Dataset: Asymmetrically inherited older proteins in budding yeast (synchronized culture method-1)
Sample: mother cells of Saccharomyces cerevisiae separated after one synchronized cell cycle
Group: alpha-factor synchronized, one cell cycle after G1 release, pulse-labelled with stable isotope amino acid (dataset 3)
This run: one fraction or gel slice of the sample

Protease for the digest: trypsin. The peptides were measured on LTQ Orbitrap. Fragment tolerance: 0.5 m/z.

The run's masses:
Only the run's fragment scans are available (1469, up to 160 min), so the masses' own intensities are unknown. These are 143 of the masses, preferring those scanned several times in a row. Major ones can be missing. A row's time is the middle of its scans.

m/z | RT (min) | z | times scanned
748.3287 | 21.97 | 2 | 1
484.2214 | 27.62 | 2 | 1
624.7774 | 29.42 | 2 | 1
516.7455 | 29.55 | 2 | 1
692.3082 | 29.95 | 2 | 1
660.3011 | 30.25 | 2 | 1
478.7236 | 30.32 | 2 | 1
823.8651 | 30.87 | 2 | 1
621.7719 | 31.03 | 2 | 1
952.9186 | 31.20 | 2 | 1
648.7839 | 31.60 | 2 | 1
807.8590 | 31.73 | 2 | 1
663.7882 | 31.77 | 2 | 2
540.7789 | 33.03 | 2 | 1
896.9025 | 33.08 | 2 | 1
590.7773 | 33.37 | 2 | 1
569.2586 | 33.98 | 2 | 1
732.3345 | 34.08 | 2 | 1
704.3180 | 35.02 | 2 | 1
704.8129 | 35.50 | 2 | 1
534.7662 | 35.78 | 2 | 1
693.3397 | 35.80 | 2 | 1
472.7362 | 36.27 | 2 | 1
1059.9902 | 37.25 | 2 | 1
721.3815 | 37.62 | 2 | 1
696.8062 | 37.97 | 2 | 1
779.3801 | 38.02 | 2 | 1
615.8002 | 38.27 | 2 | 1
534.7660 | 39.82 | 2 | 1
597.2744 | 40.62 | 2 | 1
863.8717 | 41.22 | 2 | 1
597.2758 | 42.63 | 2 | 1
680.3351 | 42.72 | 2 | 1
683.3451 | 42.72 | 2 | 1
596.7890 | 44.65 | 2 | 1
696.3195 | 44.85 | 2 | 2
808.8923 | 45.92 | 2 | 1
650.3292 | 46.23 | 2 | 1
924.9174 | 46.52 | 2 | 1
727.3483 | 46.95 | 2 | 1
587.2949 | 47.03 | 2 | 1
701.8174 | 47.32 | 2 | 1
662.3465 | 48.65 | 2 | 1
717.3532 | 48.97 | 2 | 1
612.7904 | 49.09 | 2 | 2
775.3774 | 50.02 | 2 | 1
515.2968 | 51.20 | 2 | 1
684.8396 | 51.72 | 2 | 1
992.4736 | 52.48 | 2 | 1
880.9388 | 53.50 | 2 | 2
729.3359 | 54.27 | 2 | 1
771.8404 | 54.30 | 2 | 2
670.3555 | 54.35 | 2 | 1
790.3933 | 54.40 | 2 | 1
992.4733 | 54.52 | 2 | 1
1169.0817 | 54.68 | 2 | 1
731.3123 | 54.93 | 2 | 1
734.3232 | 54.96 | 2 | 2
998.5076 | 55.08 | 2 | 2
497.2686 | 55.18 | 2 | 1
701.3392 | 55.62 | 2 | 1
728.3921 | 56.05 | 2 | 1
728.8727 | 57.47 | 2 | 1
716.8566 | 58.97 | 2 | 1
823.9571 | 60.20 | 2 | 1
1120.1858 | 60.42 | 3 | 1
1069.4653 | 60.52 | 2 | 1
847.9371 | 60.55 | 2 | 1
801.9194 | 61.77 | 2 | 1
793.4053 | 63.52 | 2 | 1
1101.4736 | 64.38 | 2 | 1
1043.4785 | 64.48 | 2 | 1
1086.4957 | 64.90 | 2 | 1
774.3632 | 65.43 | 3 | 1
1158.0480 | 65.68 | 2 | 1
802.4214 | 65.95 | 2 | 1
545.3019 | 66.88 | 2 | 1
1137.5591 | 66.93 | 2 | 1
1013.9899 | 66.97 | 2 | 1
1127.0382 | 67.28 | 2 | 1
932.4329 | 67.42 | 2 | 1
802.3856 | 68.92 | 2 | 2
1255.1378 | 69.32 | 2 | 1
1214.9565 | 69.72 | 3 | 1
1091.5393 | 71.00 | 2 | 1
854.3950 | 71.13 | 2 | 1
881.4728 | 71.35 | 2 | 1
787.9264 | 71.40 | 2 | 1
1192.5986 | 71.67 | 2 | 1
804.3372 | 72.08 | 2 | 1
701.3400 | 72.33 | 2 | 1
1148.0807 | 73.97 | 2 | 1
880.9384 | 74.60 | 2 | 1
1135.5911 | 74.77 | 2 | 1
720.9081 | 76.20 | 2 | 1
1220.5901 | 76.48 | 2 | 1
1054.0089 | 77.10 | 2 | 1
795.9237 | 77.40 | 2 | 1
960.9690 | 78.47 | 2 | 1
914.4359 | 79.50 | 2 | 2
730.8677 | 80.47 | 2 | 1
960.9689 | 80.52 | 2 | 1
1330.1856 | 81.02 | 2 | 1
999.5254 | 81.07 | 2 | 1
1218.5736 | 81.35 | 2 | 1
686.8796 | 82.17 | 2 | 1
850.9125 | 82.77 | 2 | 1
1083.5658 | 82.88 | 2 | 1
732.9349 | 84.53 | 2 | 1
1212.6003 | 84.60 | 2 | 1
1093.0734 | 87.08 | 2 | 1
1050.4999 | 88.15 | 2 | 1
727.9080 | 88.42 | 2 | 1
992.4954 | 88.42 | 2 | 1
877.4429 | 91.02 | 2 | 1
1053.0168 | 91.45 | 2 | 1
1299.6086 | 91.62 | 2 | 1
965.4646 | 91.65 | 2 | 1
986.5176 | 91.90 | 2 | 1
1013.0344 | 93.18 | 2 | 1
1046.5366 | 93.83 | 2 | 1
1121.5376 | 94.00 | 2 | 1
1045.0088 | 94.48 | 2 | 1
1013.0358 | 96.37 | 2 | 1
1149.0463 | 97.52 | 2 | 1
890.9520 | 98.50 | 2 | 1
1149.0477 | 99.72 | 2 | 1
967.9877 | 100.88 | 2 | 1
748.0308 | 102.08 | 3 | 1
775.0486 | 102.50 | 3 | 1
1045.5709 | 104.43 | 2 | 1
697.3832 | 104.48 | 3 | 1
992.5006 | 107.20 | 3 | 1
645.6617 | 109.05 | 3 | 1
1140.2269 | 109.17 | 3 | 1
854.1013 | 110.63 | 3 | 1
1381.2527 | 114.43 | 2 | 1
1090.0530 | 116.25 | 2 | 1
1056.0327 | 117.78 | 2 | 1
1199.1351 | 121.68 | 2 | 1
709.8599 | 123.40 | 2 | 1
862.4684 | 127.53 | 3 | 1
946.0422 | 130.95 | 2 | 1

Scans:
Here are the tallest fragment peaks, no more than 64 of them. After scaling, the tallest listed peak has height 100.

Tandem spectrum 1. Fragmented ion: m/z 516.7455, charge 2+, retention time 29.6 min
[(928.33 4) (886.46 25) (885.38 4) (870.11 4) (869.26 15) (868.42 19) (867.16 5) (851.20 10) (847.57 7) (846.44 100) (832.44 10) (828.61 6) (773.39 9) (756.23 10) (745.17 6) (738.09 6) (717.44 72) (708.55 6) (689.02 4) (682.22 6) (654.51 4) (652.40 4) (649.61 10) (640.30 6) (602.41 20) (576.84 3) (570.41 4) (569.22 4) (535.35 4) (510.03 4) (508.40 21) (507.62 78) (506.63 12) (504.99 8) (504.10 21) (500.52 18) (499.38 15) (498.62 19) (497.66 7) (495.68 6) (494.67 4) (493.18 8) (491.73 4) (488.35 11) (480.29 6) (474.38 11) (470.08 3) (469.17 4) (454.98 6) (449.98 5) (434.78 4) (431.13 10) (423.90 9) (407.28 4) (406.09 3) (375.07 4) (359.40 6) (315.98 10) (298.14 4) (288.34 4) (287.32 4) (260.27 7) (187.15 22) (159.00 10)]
Candidate: DAEDNEVIK (99%)
Protein: Eukaryotic peptide chain release factor subunit 1 (SUP45, P12385)
Peak annotations:
[(928.33 4)(unassigned) (886.46 25)(b8) (885.38 4)(unassigned) (870.11 4)(unassigned) (869.26 15)(unassigned) (868.42 19)(b8-H2O) (867.16 5)(unassigned) (851.20 10)(unassigned) (847.57 7)(y7 iso1) (846.44 100)(y7) (832.44 10)(unassigned) (828.61 6)(unassigned) (773.39 9)(b7) (756.23 10)(b7-NH3) (745.17 6)(unassigned) (738.09 6)(unassigned) (717.44 72)(y6) (708.55 6)(unassigned) (689.02 4)(unassigned) (682.22 6)(unassigned) (654.51 4)(unassigned) (652.40 4)(unassigned) (649.61 10)(unassigned) (640.30 6)(unassigned) (602.41 20)(y5) (576.84 3)(unassigned) (570.41 4)(unassigned) (569.22 4)(unassigned) (535.35 4)(unassigned) (510.03 4)(unassigned) (508.40 21)(unassigned) (507.62 78)(p-H2O++) (506.63 12)(unassigned) (504.99 8)(unassigned) (504.10 21)(unassigned) (500.52 18)(unassigned) (499.38 15)(unassigned) (498.62 19)(unassigned) (497.66 7)(unassigned) (495.68 6)(unassigned) (494.67 4)(unassigned) (493.18 8)(unassigned) (491.73 4)(unassigned) (488.35 11)(y4) (480.29 6)(unassigned) (474.38 11)(unassigned) (470.08 3)(unassigned) (469.17 4)(unassigned) (454.98 6)(unassigned) (449.98 5)(unassigned) (434.78 4)(unassigned) (431.13 10)(b4) (423.90 9)(y7++) (407.28 4)(unassigned) (406.09 3)(unassigned) (375.07 4)(unassigned) (359.40 6)(unassigned) (315.98 10)(unassigned) (298.14 4)(b3-H2O) (288.34 4)(unassigned) (287.32 4)(unassigned) (260.27 7)(y2) (187.15 22)(b2) (159.00 10)(a2)]

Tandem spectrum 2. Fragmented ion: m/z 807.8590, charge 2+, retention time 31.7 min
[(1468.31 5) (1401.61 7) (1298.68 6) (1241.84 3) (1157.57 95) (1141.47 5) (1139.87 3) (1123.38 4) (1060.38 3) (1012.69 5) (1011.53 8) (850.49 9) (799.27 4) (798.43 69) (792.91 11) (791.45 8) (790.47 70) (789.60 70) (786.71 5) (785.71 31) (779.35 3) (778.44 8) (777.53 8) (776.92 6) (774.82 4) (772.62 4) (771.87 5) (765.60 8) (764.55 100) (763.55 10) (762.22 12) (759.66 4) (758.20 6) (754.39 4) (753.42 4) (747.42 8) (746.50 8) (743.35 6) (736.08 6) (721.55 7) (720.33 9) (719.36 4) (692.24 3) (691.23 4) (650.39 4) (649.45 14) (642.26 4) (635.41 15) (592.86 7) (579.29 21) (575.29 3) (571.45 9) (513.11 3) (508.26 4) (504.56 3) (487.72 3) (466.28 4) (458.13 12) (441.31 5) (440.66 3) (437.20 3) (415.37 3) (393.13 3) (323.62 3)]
Candidate: VNDEPPIEESEDNK (99%)
Protein: Uncharacterized protein YPR148C (YPR148C, Q06523)
Peak annotations:
[(1468.31 5)(unassigned) (1401.61 7)(y12) (1298.68 6)(unassigned) (1241.84 3)(unassigned) (1157.57 95)(y10) (1141.47 5)(unassigned) (1139.87 3)(unassigned) (1123.38 4)(unassigned) (1060.38 3)(y9) (1012.69 5)(unassigned) (1011.53 8)(unassigned) (850.49 9)(y7) (799.27 4)(unassigned) (798.43 69)(p-H2O++) (792.91 11)(unassigned) (791.45 8)(unassigned) (790.47 70)(unassigned) (789.60 70)(unassigned) (786.71 5)(unassigned) (785.71 31)(unassigned) (779.35 3)(unassigned) (778.44 8)(unassigned) (777.53 8)(unassigned) (776.92 6)(unassigned) (774.82 4)(unassigned) (772.62 4)(unassigned) (771.87 5)(unassigned) (765.60 8)(unassigned) (764.55 100)(unassigned) (763.55 10)(unassigned) (762.22 12)(unassigned) (759.66 4)(unassigned) (758.20 6)(unassigned) (754.39 4)(unassigned) (753.42 4)(unassigned) (747.42 8)(b7-H2O) (746.50 8)(unassigned) (743.35 6)(unassigned) (736.08 6)(unassigned) (721.55 7)(unassigned) (720.33 9)(unassigned) (719.36 4)(unassigned) (692.24 3)(unassigned) (691.23 4)(unassigned) (650.39 4)(unassigned) (649.45 14)(unassigned) (642.26 4)(unassigned) (635.41 15)(b6-NH3) (592.86 7)(unassigned) (579.29 21)(y10++) (575.29 3)(y5-NH3) (571.45 9)(unassigned) (513.11 3)(unassigned) (508.26 4)(unassigned) (504.56 3)(unassigned) (487.72 3)(unassigned) (466.28 4)(unassigned) (458.13 12)(b4) (441.31 5)(b4-NH3) (440.66 3)(unassigned) (437.20 3)(unassigned) (415.37 3)(unassigned) (393.13 3)(unassigned) (323.62 3)(unassigned)]

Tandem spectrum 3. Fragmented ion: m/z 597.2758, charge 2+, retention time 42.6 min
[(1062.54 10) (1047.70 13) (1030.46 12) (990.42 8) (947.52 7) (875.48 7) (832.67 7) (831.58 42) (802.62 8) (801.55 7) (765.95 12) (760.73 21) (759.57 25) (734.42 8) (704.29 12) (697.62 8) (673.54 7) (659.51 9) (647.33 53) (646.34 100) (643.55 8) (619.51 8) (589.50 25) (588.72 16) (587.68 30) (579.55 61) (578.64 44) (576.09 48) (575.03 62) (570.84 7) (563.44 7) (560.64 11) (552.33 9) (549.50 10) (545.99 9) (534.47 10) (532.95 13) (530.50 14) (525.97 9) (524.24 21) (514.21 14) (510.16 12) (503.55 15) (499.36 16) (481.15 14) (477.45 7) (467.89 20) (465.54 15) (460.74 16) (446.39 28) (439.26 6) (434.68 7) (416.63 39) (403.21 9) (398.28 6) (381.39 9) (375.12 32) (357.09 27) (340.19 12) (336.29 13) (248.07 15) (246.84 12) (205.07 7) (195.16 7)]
Candidate: FGDDIAEAAER (99%)
Protein: Asparagine--tRNA ligase, cytoplasmic (DED81, P38707)
Peak annotations:
[(1062.54 10)(unassigned) (1047.70 13)(unassigned) (1030.46 12)(unassigned) (990.42 8)(unassigned) (947.52 7)(unassigned) (875.48 7)(unassigned) (832.67 7)(unassigned) (831.58 42)(unassigned) (802.62 8)(unassigned) (801.55 7)(b8-H2O) (765.95 12)(unassigned) (760.73 21)(unassigned) (759.57 25)(y7) (734.42 8)(unassigned) (704.29 12)(unassigned) (697.62 8)(unassigned) (673.54 7)(unassigned) (659.51 9)(unassigned) (647.33 53)(y6 iso1) (646.34 100)(y6) (643.55 8)(unassigned) (619.51 8)(b6) (589.50 25)(unassigned) (588.72 16)(unassigned) (587.68 30)(unassigned) (579.55 61)(unassigned) (578.64 44)(unassigned) (576.09 48)(unassigned) (575.03 62)(y5) (570.84 7)(unassigned) (563.44 7)(unassigned) (560.64 11)(unassigned) (552.33 9)(unassigned) (549.50 10)(unassigned) (545.99 9)(unassigned) (534.47 10)(unassigned) (532.95 13)(unassigned) (530.50 14)(unassigned) (525.97 9)(unassigned) (524.24 21)(unassigned) (514.21 14)(unassigned) (510.16 12)(unassigned) (503.55 15)(unassigned) (499.36 16)(unassigned) (481.15 14)(unassigned) (477.45 7)(unassigned) (467.89 20)(unassigned) (465.54 15)(unassigned) (460.74 16)(unassigned) (446.39 28)(y4) (439.26 6)(unassigned) (434.68 7)(unassigned) (416.63 39)(unassigned) (403.21 9)(unassigned) (398.28 6)(unassigned) (381.39 9)(unassigned) (375.12 32)(y3) (357.09 27)(unassigned) (340.19 12)(unassigned) (336.29 13)(unassigned) (248.07 15)(unassigned) (246.84 12)(unassigned) (205.07 7)(b2) (195.16 7)(unassigned)]

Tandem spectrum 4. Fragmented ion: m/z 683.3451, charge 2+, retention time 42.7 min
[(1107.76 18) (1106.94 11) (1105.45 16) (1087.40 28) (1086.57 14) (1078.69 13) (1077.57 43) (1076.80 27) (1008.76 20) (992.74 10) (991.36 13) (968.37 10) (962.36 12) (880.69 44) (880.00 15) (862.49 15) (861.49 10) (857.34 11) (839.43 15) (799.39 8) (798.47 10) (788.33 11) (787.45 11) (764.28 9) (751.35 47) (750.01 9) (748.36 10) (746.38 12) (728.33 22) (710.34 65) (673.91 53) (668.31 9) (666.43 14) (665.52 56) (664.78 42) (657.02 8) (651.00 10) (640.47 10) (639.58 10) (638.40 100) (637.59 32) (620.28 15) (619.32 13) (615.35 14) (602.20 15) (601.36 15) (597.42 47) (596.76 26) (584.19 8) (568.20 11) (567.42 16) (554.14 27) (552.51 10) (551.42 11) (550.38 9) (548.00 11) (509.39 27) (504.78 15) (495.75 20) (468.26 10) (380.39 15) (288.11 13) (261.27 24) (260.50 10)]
Candidate: EEVQELEELNK[+6.0201] (50%); alternatively EEVQEIEELNK[+6.0201] (50%)
Protein: ATP-dependent molecular chaperone HSP82 (HSP82, P02829) (or a close relative)
Peak annotations (first sequence):
[(1107.76 18)(y9) (1106.94 11)(unassigned) (1105.45 16)(unassigned) (1087.40 28)(unassigned) (1086.57 14)(unassigned) (1078.69 13)(unassigned) (1077.57 43)(unassigned) (1076.80 27)(unassigned) (1008.76 20)(y8) (992.74 10)(unassigned) (991.36 13)(unassigned) (968.37 10)(unassigned) (962.36 12)(unassigned) (880.69 44)(y7) (880.00 15)(unassigned) (862.49 15)(y7-H2O) (861.49 10)(unassigned) (857.34 11)(b7) (839.43 15)(b7-H2O) (799.39 8)(unassigned) (798.47 10)(unassigned) (788.33 11)(unassigned) (787.45 11)(unassigned) (764.28 9)(unassigned) (751.35 47)(y6) (750.01 9)(unassigned) (748.36 10)(unassigned) (746.38 12)(unassigned) (728.33 22)(b6) (710.34 65)(b6-H2O) (673.91 53)(p-H2O++) (668.31 9)(unassigned) (666.43 14)(unassigned) (665.52 56)(unassigned) (664.78 42)(unassigned) (657.02 8)(unassigned) (651.00 10)(unassigned) (640.47 10)(unassigned) (639.58 10)(y5 iso1) (638.40 100)(y5) (637.59 32)(unassigned) (620.28 15)(unassigned) (619.32 13)(unassigned) (615.35 14)(b5) (602.20 15)(unassigned) (601.36 15)(unassigned) (597.42 47)(b5-H2O) (596.76 26)(unassigned) (584.19 8)(unassigned) (568.20 11)(unassigned) (567.42 16)(unassigned) (554.14 27)(unassigned) (552.51 10)(unassigned) (551.42 11)(unassigned) (550.38 9)(unassigned) (548.00 11)(unassigned) (509.39 27)(y4) (504.78 15)(unassigned) (495.75 20)(unassigned) (468.26 10)(b4-H2O) (380.39 15)(y3) (288.11 13)(unassigned) (261.27 24)(unassigned) (260.50 10)(unassigned)]

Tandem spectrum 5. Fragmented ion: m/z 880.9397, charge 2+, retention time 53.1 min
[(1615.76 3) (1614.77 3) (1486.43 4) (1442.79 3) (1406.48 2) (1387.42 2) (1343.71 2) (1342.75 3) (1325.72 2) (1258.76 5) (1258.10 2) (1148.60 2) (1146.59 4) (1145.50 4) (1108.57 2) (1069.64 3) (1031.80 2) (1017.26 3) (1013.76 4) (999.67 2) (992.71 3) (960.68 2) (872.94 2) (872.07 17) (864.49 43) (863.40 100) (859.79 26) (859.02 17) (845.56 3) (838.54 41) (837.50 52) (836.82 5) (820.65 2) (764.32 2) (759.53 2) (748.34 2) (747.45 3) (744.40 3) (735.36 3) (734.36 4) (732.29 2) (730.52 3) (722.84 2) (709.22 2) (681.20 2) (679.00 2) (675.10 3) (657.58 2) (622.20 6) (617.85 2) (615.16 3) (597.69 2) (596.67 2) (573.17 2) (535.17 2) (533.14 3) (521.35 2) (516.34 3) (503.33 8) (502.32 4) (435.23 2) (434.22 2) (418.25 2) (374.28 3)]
Candidate: LIQMEDATDQIEVQK (99%)
Protein: V-type proton ATPase subunit a, vacuolar isoform (VPH1, P32563)
Peak annotations:
[(1615.76 3)(b14 iso1) (1614.77 3)(b14) (1486.43 4)(unassigned) (1442.79 3)(unassigned) (1406.48 2)(unassigned) (1387.42 2)(unassigned) (1343.71 2)(unassigned) (1342.75 3)(unassigned) (1325.72 2)(unassigned) (1258.76 5)(b11) (1258.10 2)(unassigned) (1148.60 2)(unassigned) (1146.59 4)(unassigned) (1145.50 4)(b10) (1108.57 2)(unassigned) (1069.64 3)(unassigned) (1031.80 2)(unassigned) (1017.26 3)(unassigned) (1013.76 4)(unassigned) (999.67 2)(unassigned) (992.71 3)(unassigned) (960.68 2)(unassigned) (872.94 2)(unassigned) (872.07 17)(p-H2O++) (864.49 43)(unassigned) (863.40 100)(unassigned) (859.79 26)(y7) (859.02 17)(unassigned) (845.56 3)(unassigned) (838.54 41)(unassigned) (837.50 52)(unassigned) (836.82 5)(unassigned) (820.65 2)(unassigned) (764.32 2)(unassigned) (759.53 2)(unassigned) (748.34 2)(unassigned) (747.45 3)(unassigned) (744.40 3)(y6) (735.36 3)(unassigned) (734.36 4)(unassigned) (732.29 2)(unassigned) (730.52 3)(b6) (722.84 2)(unassigned) (709.22 2)(unassigned) (681.20 2)(unassigned) (679.00 2)(unassigned) (675.10 3)(unassigned) (657.58 2)(unassigned) (622.20 6)(unassigned) (617.85 2)(unassigned) (615.16 3)(b5) (597.69 2)(unassigned) (596.67 2)(unassigned) (573.17 2)(unassigned) (535.17 2)(unassigned) (533.14 3)(unassigned) (521.35 2)(unassigned) (516.34 3)(y9++) (503.33 8)(y4) (502.32 4)(unassigned) (435.23 2)(unassigned) (434.22 2)(unassigned) (418.25 2)(unassigned) (374.28 3)(y3)]

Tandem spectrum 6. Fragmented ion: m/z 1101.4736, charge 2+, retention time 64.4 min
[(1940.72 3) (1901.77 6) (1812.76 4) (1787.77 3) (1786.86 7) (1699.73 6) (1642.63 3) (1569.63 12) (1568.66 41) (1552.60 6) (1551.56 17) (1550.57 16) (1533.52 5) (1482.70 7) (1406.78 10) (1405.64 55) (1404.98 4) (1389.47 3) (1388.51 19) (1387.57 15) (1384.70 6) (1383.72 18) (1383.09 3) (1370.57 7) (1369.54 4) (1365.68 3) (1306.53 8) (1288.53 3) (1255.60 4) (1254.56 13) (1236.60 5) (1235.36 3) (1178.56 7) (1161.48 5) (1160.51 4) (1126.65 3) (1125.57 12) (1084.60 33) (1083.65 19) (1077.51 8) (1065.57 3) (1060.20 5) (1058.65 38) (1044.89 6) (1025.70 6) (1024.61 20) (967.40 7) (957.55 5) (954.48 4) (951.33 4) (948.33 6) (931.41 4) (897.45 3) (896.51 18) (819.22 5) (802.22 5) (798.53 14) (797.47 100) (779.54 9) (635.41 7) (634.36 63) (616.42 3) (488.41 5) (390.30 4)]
Candidate: NWDSGC[+57.0215]VEETGAVYPFGADK (99%)
Protein: Protein HRI1 (HRI1, Q05905)
Peak annotations:
[(1940.72 3)(unassigned) (1901.77 6)(y18) (1812.76 4)(b16) (1787.77 3)(y17 iso1) (1786.86 7)(y17) (1699.73 6)(y16) (1642.63 3)(unassigned) (1569.63 12)(b14 iso1) (1568.66 41)(b14) (1552.60 6)(b14-NH3 iso1) (1551.56 17)(b14-NH3) (1550.57 16)(b14-H2O) (1533.52 5)(unassigned) (1482.70 7)(y14) (1406.78 10)(b13 iso1) (1405.64 55)(b13) (1404.98 4)(unassigned) (1389.47 3)(b13-NH3 iso1) (1388.51 19)(b13-NH3) (1387.57 15)(b13-H2O) (1384.70 6)(y13 iso1) (1383.72 18)(y13) (1383.09 3)(unassigned) (1370.57 7)(unassigned) (1369.54 4)(unassigned) (1365.68 3)(y13-H2O) (1306.53 8)(b12) (1288.53 3)(b12-H2O) (1255.60 4)(y12 iso1) (1254.56 13)(y12) (1236.60 5)(y12-H2O) (1235.36 3)(unassigned) (1178.56 7)(b10) (1161.48 5)(b10-NH3) (1160.51 4)(b10-H2O) (1126.65 3)(y11 iso1) (1125.57 12)(y11) (1084.60 33)(unassigned) (1083.65 19)(unassigned) (1077.51 8)(b9) (1065.57 3)(unassigned) (1060.20 5)(unassigned) (1058.65 38)(unassigned) (1044.89 6)(unassigned) (1025.70 6)(y10 iso1) (1024.61 20)(y10) (967.40 7)(y9) (957.55 5)(unassigned) (954.48 4)(unassigned) (951.33 4)(unassigned) (948.33 6)(b8) (931.41 4)(b8-NH3) (897.45 3)(y8 iso1) (896.51 18)(y8) (819.22 5)(b7) (802.22 5)(b7-NH3) (798.53 14)(y7 iso1) (797.47 100)(y7) (779.54 9)(y7-H2O) (635.41 7)(y6 iso1) (634.36 63)(y6) (616.42 3)(y6-H2O) (488.41 5)(unassigned) (390.30 4)(y4)]

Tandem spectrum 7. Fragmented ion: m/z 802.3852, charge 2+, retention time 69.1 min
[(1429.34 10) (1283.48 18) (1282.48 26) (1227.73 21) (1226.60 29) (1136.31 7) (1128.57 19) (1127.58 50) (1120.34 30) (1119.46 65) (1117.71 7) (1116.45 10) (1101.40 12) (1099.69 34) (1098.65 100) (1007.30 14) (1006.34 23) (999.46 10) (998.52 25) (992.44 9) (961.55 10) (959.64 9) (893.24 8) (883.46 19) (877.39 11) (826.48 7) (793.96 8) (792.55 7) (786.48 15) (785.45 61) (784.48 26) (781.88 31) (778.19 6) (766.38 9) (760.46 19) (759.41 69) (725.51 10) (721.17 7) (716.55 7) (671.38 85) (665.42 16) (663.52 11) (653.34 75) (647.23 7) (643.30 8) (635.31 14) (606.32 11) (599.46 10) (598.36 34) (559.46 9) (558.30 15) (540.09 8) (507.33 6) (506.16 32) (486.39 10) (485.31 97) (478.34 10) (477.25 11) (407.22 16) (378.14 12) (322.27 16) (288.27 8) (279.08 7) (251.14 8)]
Candidate: DYVVEDGDIIYFR (99%)
Protein: Obg-like ATPase 1 (OLA1, P38219)
Peak annotations:
[(1429.34 10)(unassigned) (1283.48 18)(b11 iso1) (1282.48 26)(b11) (1227.73 21)(y10 iso1) (1226.60 29)(y10) (1136.31 7)(unassigned) (1128.57 19)(y9 iso1) (1127.58 50)(y9) (1120.34 30)(b10 iso1) (1119.46 65)(b10) (1117.71 7)(unassigned) (1116.45 10)(unassigned) (1101.40 12)(unassigned) (1099.69 34)(unassigned) (1098.65 100)(unassigned) (1007.30 14)(b9 iso1) (1006.34 23)(b9) (999.46 10)(y8 iso1) (998.52 25)(y8) (992.44 9)(unassigned) (961.55 10)(unassigned) (959.64 9)(unassigned) (893.24 8)(b8) (883.46 19)(y7) (877.39 11)(unassigned) (826.48 7)(y6) (793.96 8)(unassigned) (792.55 7)(unassigned) (786.48 15)(unassigned) (785.45 61)(unassigned) (784.48 26)(unassigned) (781.88 31)(unassigned) (778.19 6)(b7) (766.38 9)(unassigned) (760.46 19)(unassigned) (759.41 69)(unassigned) (725.51 10)(unassigned) (721.17 7)(b6) (716.55 7)(unassigned) (671.38 85)(unassigned) (665.42 16)(unassigned) (663.52 11)(y11++) (653.34 75)(unassigned) (647.23 7)(unassigned) (643.30 8)(unassigned) (635.31 14)(unassigned) (606.32 11)(b5) (599.46 10)(y4 iso1) (598.36 34)(y4) (559.46 9)(unassigned) (558.30 15)(unassigned) (540.09 8)(unassigned) (507.33 6)(unassigned) (506.16 32)(unassigned) (486.39 10)(y3 iso1) (485.31 97)(y3) (478.34 10)(unassigned) (477.25 11)(b4) (407.22 16)(unassigned) (378.14 12)(b3) (322.27 16)(y2) (288.27 8)(unassigned) (279.08 7)(b2) (251.14 8)(a2)]

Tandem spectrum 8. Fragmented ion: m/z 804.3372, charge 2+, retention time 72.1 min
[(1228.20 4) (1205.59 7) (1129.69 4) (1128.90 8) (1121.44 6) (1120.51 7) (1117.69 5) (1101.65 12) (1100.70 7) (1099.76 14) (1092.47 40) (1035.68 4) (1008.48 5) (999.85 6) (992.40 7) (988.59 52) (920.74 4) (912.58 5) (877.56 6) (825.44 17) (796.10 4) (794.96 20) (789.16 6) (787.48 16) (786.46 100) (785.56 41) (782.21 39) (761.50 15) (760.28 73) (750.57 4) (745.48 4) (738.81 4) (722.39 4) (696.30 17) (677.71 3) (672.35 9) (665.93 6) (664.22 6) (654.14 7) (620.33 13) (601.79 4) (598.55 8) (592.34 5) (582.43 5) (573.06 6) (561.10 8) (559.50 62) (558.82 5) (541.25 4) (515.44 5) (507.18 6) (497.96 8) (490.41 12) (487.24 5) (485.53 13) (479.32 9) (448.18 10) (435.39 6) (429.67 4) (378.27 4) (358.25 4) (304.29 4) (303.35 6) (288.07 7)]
Candidate: FDDEIYENFMER (99%)
Protein: Protein PBDC1 homolog (YPL225W, Q08971)
Peak annotations:
[(1228.20 4)(unassigned) (1205.59 7)(unassigned) (1129.69 4)(unassigned) (1128.90 8)(unassigned) (1121.44 6)(unassigned) (1120.51 7)(unassigned) (1117.69 5)(unassigned) (1101.65 12)(y8) (1100.70 7)(unassigned) (1099.76 14)(unassigned) (1092.47 40)(unassigned) (1035.68 4)(unassigned) (1008.48 5)(b8-H2O) (999.85 6)(unassigned) (992.40 7)(unassigned) (988.59 52)(y7) (920.74 4)(unassigned) (912.58 5)(b7) (877.56 6)(unassigned) (825.44 17)(y6) (796.10 4)(unassigned) (794.96 20)(unassigned) (789.16 6)(unassigned) (787.48 16)(unassigned) (786.46 100)(unassigned) (785.56 41)(unassigned) (782.21 39)(unassigned) (761.50 15)(unassigned) (760.28 73)(unassigned) (750.57 4)(unassigned) (745.48 4)(unassigned) (738.81 4)(unassigned) (722.39 4)(unassigned) (696.30 17)(y5) (677.71 3)(unassigned) (672.35 9)(unassigned) (665.93 6)(unassigned) (664.22 6)(unassigned) (654.14 7)(unassigned) (620.33 13)(b5) (601.79 4)(unassigned) (598.55 8)(unassigned) (592.34 5)(a5) (582.43 5)(y4) (573.06 6)(unassigned) (561.10 8)(unassigned) (559.50 62)(unassigned) (558.82 5)(unassigned) (541.25 4)(unassigned) (515.44 5)(unassigned) (507.18 6)(b4) (497.96 8)(unassigned) (490.41 12)(unassigned) (487.24 5)(unassigned) (485.53 13)(unassigned) (479.32 9)(a4) (448.18 10)(unassigned) (435.39 6)(y3) (429.67 4)(unassigned) (378.27 4)(b3) (358.25 4)(unassigned) (304.29 4)(unassigned) (303.35 6)(unassigned) (288.07 7)(unassigned)]

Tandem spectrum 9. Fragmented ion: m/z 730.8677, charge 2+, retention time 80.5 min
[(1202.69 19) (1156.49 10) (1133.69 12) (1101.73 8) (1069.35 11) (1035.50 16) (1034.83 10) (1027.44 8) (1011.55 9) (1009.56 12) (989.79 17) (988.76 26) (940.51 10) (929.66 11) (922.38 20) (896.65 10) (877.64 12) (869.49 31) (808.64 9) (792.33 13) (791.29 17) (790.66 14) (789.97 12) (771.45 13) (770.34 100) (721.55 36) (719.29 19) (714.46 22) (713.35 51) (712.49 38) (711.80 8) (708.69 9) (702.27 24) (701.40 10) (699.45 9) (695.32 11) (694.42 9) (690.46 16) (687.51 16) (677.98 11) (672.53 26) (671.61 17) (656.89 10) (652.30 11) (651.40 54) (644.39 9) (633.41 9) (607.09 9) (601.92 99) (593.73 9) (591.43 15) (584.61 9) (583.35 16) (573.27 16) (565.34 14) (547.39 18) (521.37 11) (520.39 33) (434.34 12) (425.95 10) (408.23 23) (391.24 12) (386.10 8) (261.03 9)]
Candidate: EEPDLENLLFNK (98%)
Protein: 6-phosphogluconate dehydrogenase, decarboxylating 1 (GND1, P38720)
Peak annotations:
[(1202.69 19)(y10) (1156.49 10)(unassigned) (1133.69 12)(unassigned) (1101.73 8)(unassigned) (1069.35 11)(unassigned) (1035.50 16)(b9-H2O) (1034.83 10)(unassigned) (1027.44 8)(unassigned) (1011.55 9)(unassigned) (1009.56 12)(unassigned) (989.79 17)(unassigned) (988.76 26)(unassigned) (940.51 10)(b8) (929.66 11)(unassigned) (922.38 20)(b8-H2O) (896.65 10)(unassigned) (877.64 12)(y7) (869.49 31)(unassigned) (808.64 9)(unassigned) (792.33 13)(unassigned) (791.29 17)(unassigned) (790.66 14)(unassigned) (789.97 12)(unassigned) (771.45 13)(unassigned) (770.34 100)(unassigned) (721.55 36)(p-H2O++) (719.29 19)(unassigned) (714.46 22)(b6 iso1) (713.35 51)(b6) (712.49 38)(unassigned) (711.80 8)(unassigned) (708.69 9)(unassigned) (702.27 24)(unassigned) (701.40 10)(unassigned) (699.45 9)(unassigned) (695.32 11)(b6-H2O) (694.42 9)(unassigned) (690.46 16)(unassigned) (687.51 16)(unassigned) (677.98 11)(unassigned) (672.53 26)(unassigned) (671.61 17)(unassigned) (656.89 10)(unassigned) (652.30 11)(unassigned) (651.40 54)(unassigned) (644.39 9)(unassigned) (633.41 9)(unassigned) (607.09 9)(unassigned) (601.92 99)(y10++) (593.73 9)(unassigned) (591.43 15)(unassigned) (584.61 9)(unassigned) (583.35 16)(unassigned) (573.27 16)(unassigned) (565.34 14)(unassigned) (547.39 18)(unassigned) (521.37 11)(unassigned) (520.39 33)(unassigned) (434.34 12)(unassigned) (425.95 10)(unassigned) (408.23 23)(y3) (391.24 12)(y3-NH3) (386.10 8)(unassigned) (261.03 9)(y2)]

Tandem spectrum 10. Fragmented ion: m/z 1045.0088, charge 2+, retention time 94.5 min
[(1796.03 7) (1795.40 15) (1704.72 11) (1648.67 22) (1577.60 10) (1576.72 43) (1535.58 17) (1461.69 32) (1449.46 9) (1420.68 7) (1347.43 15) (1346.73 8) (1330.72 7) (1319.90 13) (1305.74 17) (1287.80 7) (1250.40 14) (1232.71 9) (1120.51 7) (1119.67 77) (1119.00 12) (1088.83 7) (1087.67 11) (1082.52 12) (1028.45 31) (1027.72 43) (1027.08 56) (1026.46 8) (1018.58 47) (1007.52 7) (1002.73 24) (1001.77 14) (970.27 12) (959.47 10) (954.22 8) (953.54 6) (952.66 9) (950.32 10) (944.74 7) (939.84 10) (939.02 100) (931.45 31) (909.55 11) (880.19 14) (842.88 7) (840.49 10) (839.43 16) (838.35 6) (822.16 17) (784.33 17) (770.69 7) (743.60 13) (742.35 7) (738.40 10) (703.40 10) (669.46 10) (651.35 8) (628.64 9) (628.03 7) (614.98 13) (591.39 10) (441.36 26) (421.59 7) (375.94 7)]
Candidate: LSALQDNDITSFDDIFFK (99%)
Protein: U3 small nucleolar RNA-associated protein 8 (UTP8, P53276)
Peak annotations:
[(1796.03 7)(b16) (1795.40 15)(unassigned) (1704.72 11)(y14) (1648.67 22)(b15) (1577.60 10)(y13 iso1) (1576.72 43)(y13) (1535.58 17)(b14) (1461.69 32)(y12) (1449.46 9)(unassigned) (1420.68 7)(b13) (1347.43 15)(y11) (1346.73 8)(unassigned) (1330.72 7)(y11-NH3) (1319.90 13)(unassigned) (1305.74 17)(b12) (1287.80 7)(b12-H2O) (1250.40 14)(unassigned) (1232.71 9)(y10) (1120.51 7)(y9 iso1) (1119.67 77)(y9) (1119.00 12)(unassigned) (1088.83 7)(unassigned) (1087.67 11)(unassigned) (1082.52 12)(unassigned) (1028.45 31)(unassigned) (1027.72 43)(unassigned) (1027.08 56)(unassigned) (1026.46 8)(unassigned) (1018.58 47)(y8) (1007.52 7)(unassigned) (1002.73 24)(unassigned) (1001.77 14)(unassigned) (970.27 12)(b9) (959.47 10)(unassigned) (954.22 8)(unassigned) (953.54 6)(unassigned) (952.66 9)(unassigned) (950.32 10)(unassigned) (944.74 7)(unassigned) (939.84 10)(unassigned) (939.02 100)(unassigned) (931.45 31)(y7) (909.55 11)(y15++) (880.19 14)(unassigned) (842.88 7)(unassigned) (840.49 10)(unassigned) (839.43 16)(b8-H2O) (838.35 6)(unassigned) (822.16 17)(unassigned) (784.33 17)(y6) (770.69 7)(unassigned) (743.60 13)(unassigned) (742.35 7)(b7) (738.40 10)(unassigned) (703.40 10)(unassigned) (669.46 10)(y5) (651.35 8)(y5-H2O) (628.64 9)(unassigned) (628.03 7)(unassigned) (614.98 13)(unassigned) (591.39 10)(unassigned) (441.36 26)(y3) (421.59 7)(unassigned) (375.94 7)(unassigned)]

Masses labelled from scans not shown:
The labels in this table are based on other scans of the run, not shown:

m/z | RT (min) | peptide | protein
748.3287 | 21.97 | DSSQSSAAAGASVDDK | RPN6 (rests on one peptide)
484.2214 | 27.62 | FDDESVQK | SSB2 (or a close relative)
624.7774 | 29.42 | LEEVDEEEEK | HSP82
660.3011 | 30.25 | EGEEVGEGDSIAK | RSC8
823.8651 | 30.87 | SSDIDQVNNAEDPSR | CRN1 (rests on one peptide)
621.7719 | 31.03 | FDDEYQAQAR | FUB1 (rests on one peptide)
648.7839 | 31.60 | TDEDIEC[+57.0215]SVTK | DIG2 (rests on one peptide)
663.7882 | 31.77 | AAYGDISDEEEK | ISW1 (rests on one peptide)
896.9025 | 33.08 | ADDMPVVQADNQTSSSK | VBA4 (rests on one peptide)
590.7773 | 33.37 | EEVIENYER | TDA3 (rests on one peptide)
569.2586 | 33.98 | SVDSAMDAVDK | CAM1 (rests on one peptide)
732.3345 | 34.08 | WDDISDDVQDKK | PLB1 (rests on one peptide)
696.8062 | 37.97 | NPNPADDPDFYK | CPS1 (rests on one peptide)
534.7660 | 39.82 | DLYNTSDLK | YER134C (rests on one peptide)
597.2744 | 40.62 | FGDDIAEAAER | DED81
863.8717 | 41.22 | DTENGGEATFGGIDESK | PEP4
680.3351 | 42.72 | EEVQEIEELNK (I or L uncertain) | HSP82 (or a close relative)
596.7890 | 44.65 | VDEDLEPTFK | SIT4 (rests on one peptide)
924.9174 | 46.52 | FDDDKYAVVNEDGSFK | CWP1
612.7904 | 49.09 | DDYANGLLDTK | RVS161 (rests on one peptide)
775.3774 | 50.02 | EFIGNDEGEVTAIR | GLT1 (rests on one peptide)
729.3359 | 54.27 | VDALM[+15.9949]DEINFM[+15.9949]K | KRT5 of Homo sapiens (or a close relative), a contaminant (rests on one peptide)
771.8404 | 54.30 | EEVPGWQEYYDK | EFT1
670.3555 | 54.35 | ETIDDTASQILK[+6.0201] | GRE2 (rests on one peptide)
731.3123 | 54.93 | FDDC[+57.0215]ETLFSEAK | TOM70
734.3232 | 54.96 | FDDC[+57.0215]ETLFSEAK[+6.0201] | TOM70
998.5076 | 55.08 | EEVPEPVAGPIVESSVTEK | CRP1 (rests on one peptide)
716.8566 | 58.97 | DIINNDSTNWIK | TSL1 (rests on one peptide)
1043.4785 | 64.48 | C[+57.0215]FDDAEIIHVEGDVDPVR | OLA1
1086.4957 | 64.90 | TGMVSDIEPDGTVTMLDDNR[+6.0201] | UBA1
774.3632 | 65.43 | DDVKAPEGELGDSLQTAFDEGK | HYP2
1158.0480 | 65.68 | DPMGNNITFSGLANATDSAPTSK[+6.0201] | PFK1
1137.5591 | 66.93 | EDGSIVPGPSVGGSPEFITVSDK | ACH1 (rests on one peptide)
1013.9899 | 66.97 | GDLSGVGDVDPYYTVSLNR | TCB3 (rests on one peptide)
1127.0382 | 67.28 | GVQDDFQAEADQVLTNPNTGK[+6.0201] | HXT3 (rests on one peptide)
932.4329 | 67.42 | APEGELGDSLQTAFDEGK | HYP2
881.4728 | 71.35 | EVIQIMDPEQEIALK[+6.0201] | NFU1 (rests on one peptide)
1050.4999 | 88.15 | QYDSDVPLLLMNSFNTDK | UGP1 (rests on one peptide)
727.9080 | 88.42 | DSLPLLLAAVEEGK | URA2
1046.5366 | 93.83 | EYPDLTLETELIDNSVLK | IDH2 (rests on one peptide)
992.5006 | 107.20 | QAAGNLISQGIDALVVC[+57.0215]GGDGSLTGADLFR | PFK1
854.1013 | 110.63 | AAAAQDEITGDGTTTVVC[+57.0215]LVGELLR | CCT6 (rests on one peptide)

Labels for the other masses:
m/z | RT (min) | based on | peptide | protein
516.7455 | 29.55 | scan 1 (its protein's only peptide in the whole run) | DAEDNEVIK | SUP45 (rests on one peptide)
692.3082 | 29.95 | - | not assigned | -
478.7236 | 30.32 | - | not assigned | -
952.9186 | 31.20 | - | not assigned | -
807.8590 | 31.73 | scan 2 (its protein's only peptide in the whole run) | VNDEPPIEESEDNK | YPR148C (rests on one peptide)
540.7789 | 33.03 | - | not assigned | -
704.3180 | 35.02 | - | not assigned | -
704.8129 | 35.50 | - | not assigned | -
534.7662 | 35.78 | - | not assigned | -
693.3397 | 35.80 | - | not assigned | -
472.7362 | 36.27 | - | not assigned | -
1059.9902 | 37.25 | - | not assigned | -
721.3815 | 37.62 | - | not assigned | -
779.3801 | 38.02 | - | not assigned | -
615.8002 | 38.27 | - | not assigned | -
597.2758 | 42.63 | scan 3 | FGDDIAEAAER | DED81
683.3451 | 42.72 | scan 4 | EEVQELEELNK[+6.0201] (I or L uncertain) | HSP82 (or a close relative)
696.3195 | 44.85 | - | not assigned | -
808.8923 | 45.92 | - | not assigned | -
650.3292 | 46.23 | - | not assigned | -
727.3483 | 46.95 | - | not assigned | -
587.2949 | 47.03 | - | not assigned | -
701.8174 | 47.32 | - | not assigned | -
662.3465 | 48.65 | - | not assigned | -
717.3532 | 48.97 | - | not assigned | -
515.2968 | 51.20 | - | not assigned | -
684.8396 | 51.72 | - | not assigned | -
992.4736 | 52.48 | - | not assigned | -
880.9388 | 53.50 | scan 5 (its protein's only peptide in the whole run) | LIQMEDATDQIEVQK | VPH1 (rests on one peptide)
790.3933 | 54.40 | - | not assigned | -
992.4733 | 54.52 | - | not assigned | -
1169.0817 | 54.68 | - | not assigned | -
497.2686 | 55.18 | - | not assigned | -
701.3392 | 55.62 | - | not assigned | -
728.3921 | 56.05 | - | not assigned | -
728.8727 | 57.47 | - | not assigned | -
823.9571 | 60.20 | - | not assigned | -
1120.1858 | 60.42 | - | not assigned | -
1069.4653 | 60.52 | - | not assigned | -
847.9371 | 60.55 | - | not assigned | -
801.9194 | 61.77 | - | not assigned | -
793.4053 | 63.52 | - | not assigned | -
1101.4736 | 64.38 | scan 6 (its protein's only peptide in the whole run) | NWDSGC[+57.0215]VEETGAVYPFGADK | HRI1 (rests on one peptide)
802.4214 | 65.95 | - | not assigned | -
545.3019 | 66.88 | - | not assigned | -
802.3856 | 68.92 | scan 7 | DYVVEDGDIIYFR | OLA1
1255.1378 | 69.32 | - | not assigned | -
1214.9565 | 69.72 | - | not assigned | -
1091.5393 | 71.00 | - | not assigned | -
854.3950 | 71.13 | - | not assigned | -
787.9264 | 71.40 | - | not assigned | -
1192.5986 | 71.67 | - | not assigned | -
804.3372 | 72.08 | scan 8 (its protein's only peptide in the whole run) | FDDEIYENFMER | YPL225W (rests on one peptide)
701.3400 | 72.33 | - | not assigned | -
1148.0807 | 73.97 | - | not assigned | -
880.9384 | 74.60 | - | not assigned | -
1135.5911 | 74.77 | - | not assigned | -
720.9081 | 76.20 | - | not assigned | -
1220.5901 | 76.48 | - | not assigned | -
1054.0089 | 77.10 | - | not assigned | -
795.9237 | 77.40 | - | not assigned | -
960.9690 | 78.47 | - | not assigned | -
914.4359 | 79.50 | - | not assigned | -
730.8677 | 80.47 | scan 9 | EEPDLENLLFNK | GND1
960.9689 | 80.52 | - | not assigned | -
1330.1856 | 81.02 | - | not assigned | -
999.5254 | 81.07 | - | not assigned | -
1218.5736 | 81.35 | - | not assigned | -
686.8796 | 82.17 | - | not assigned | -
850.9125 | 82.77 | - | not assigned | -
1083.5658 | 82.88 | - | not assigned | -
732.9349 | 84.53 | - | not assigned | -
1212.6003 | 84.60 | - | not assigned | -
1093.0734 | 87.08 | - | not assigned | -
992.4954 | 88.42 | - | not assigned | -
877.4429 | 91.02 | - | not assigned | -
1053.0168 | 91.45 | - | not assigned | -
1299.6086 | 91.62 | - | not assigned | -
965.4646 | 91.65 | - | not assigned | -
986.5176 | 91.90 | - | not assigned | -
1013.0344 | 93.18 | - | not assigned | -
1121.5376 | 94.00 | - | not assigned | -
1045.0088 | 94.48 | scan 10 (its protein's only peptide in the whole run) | LSALQDNDITSFDDIFFK | UTP8 (rests on one peptide)
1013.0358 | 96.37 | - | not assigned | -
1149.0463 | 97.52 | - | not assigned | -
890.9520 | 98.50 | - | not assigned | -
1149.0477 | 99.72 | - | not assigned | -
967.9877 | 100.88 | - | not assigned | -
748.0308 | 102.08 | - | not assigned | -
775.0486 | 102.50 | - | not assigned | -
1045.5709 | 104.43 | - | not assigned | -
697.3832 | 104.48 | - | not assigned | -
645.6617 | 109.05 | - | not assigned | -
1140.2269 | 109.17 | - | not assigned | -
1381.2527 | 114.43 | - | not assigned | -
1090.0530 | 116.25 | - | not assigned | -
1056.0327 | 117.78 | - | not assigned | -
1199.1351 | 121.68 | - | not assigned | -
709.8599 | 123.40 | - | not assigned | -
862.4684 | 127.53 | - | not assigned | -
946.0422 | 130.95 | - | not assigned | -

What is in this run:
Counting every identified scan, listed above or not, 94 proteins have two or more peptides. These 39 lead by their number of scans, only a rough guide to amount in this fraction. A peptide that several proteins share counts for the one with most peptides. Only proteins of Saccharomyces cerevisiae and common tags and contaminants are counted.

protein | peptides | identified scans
Enolase 2 (ENO2, P00925) (or a close relative) | 3 | 70
Pyruvate kinase 1 (CDC19, P00549) | 3 | 63
Phosphoglycerate kinase (PGK1, P00560) | 4 | 32
Peroxiredoxin AHP1 (AHP1, P38013) | 3 | 21
Ribosome-associated molecular chaperone SSB2 (SSB2, P40150) (or a close relative) | 6 | 16
Elongation factor 2 (EFT1, P32324) | 6 | 16
Heat shock protein SSA2 (SSA2, P10592) (or a close relative) | 3 | 13
ATP-dependent molecular chaperone HSP82 (HSP82, P02829) | 6 | 9
Obg-like ATPase 1 (OLA1, P38219) | 4 | 8
Peroxiredoxin TSA1 (TSA1, P34760) | 2 | 8
Asparagine--tRNA ligase, cytoplasmic (DED81, P38707) | 4 | 7
Large ribosomal subunit protein uL3 (RPL3, P14126) | 2 | 7
Transposon Ty1-DR6 Gag-Pol polyprotein (TY1B-DR6, P0C2I3) (or a close relative) | 3 | 6
Small ribosomal subunit protein uS11A (RPS14A, P06367) (or a close relative) | 2 | 6
1,3-beta-glucanosyltransferase GAS1 (GAS1, P22146) | 4 | 5
Glycine--tRNA ligase 1, mitochondrial (GRS1, P38088) | 4 | 5
ATP-dependent RNA helicase eIF4A (TIF1, P10081) | 3 | 5
Import motor subunit, mitochondrial (SSC1, P0CS90) | 3 | 5
Elongation factor 3A (YEF3, P16521) | 2 | 5
Large ribosomal subunit protein uL18 (RPL5, P26321) | 2 | 5
Eukaryotic translation initiation factor 5A-1 (HYP2, P23301) | 2 | 5
Small ribosomal subunit protein eS4B (RPS4B, P0CX36) | 2 | 5
Small ribosomal subunit protein RACK1 (ASC1, P38011) | 2 | 5
Tryptophan--tRNA ligase, cytoplasmic (WRS1, Q12109) | 4 | 4
Fatty acid synthase subunit beta (FAS1, P07149) | 4 | 4
Stress protein DDR48 (DDR48, P18899) | 3 | 4
ATP-dependent 6-phosphofructokinase subunit alpha (PFK1, P16861) | 3 | 4
Hexokinase-2 (HXK2, P04807) | 3 | 4
NADPH dehydrogenase 2 (OYE2, Q03558) | 2 | 4
Small ribosomal subunit protein uS3 (RPS3, P05750) | 2 | 4
Asparagine synthetase [glutamine-hydrolyzing] 2 (ASN2, P49090) | 2 | 4
Mitochondrial import receptor subunit TOM70 (TOM70, P07213) | 2 | 4
Ubiquitin-activating enzyme E1 1 (UBA1, P22515) | 2 | 4
Acetyl-CoA carboxylase (ACC1, Q00955) | 3 | 3
Protein disulfide-isomerase (PDI1, P17967) | 3 | 3
Fimbrin (SAC6, P32599) | 3 | 3
C-1-tetrahydrofolate synthase, cytoplasmic (ADE3, P07245) | 3 | 3
Aminopeptidase 2, mitochondrial (APE2, P32454) | 3 | 3
Multifunctional protein URA2 (URA2, P07259) | 3 | 3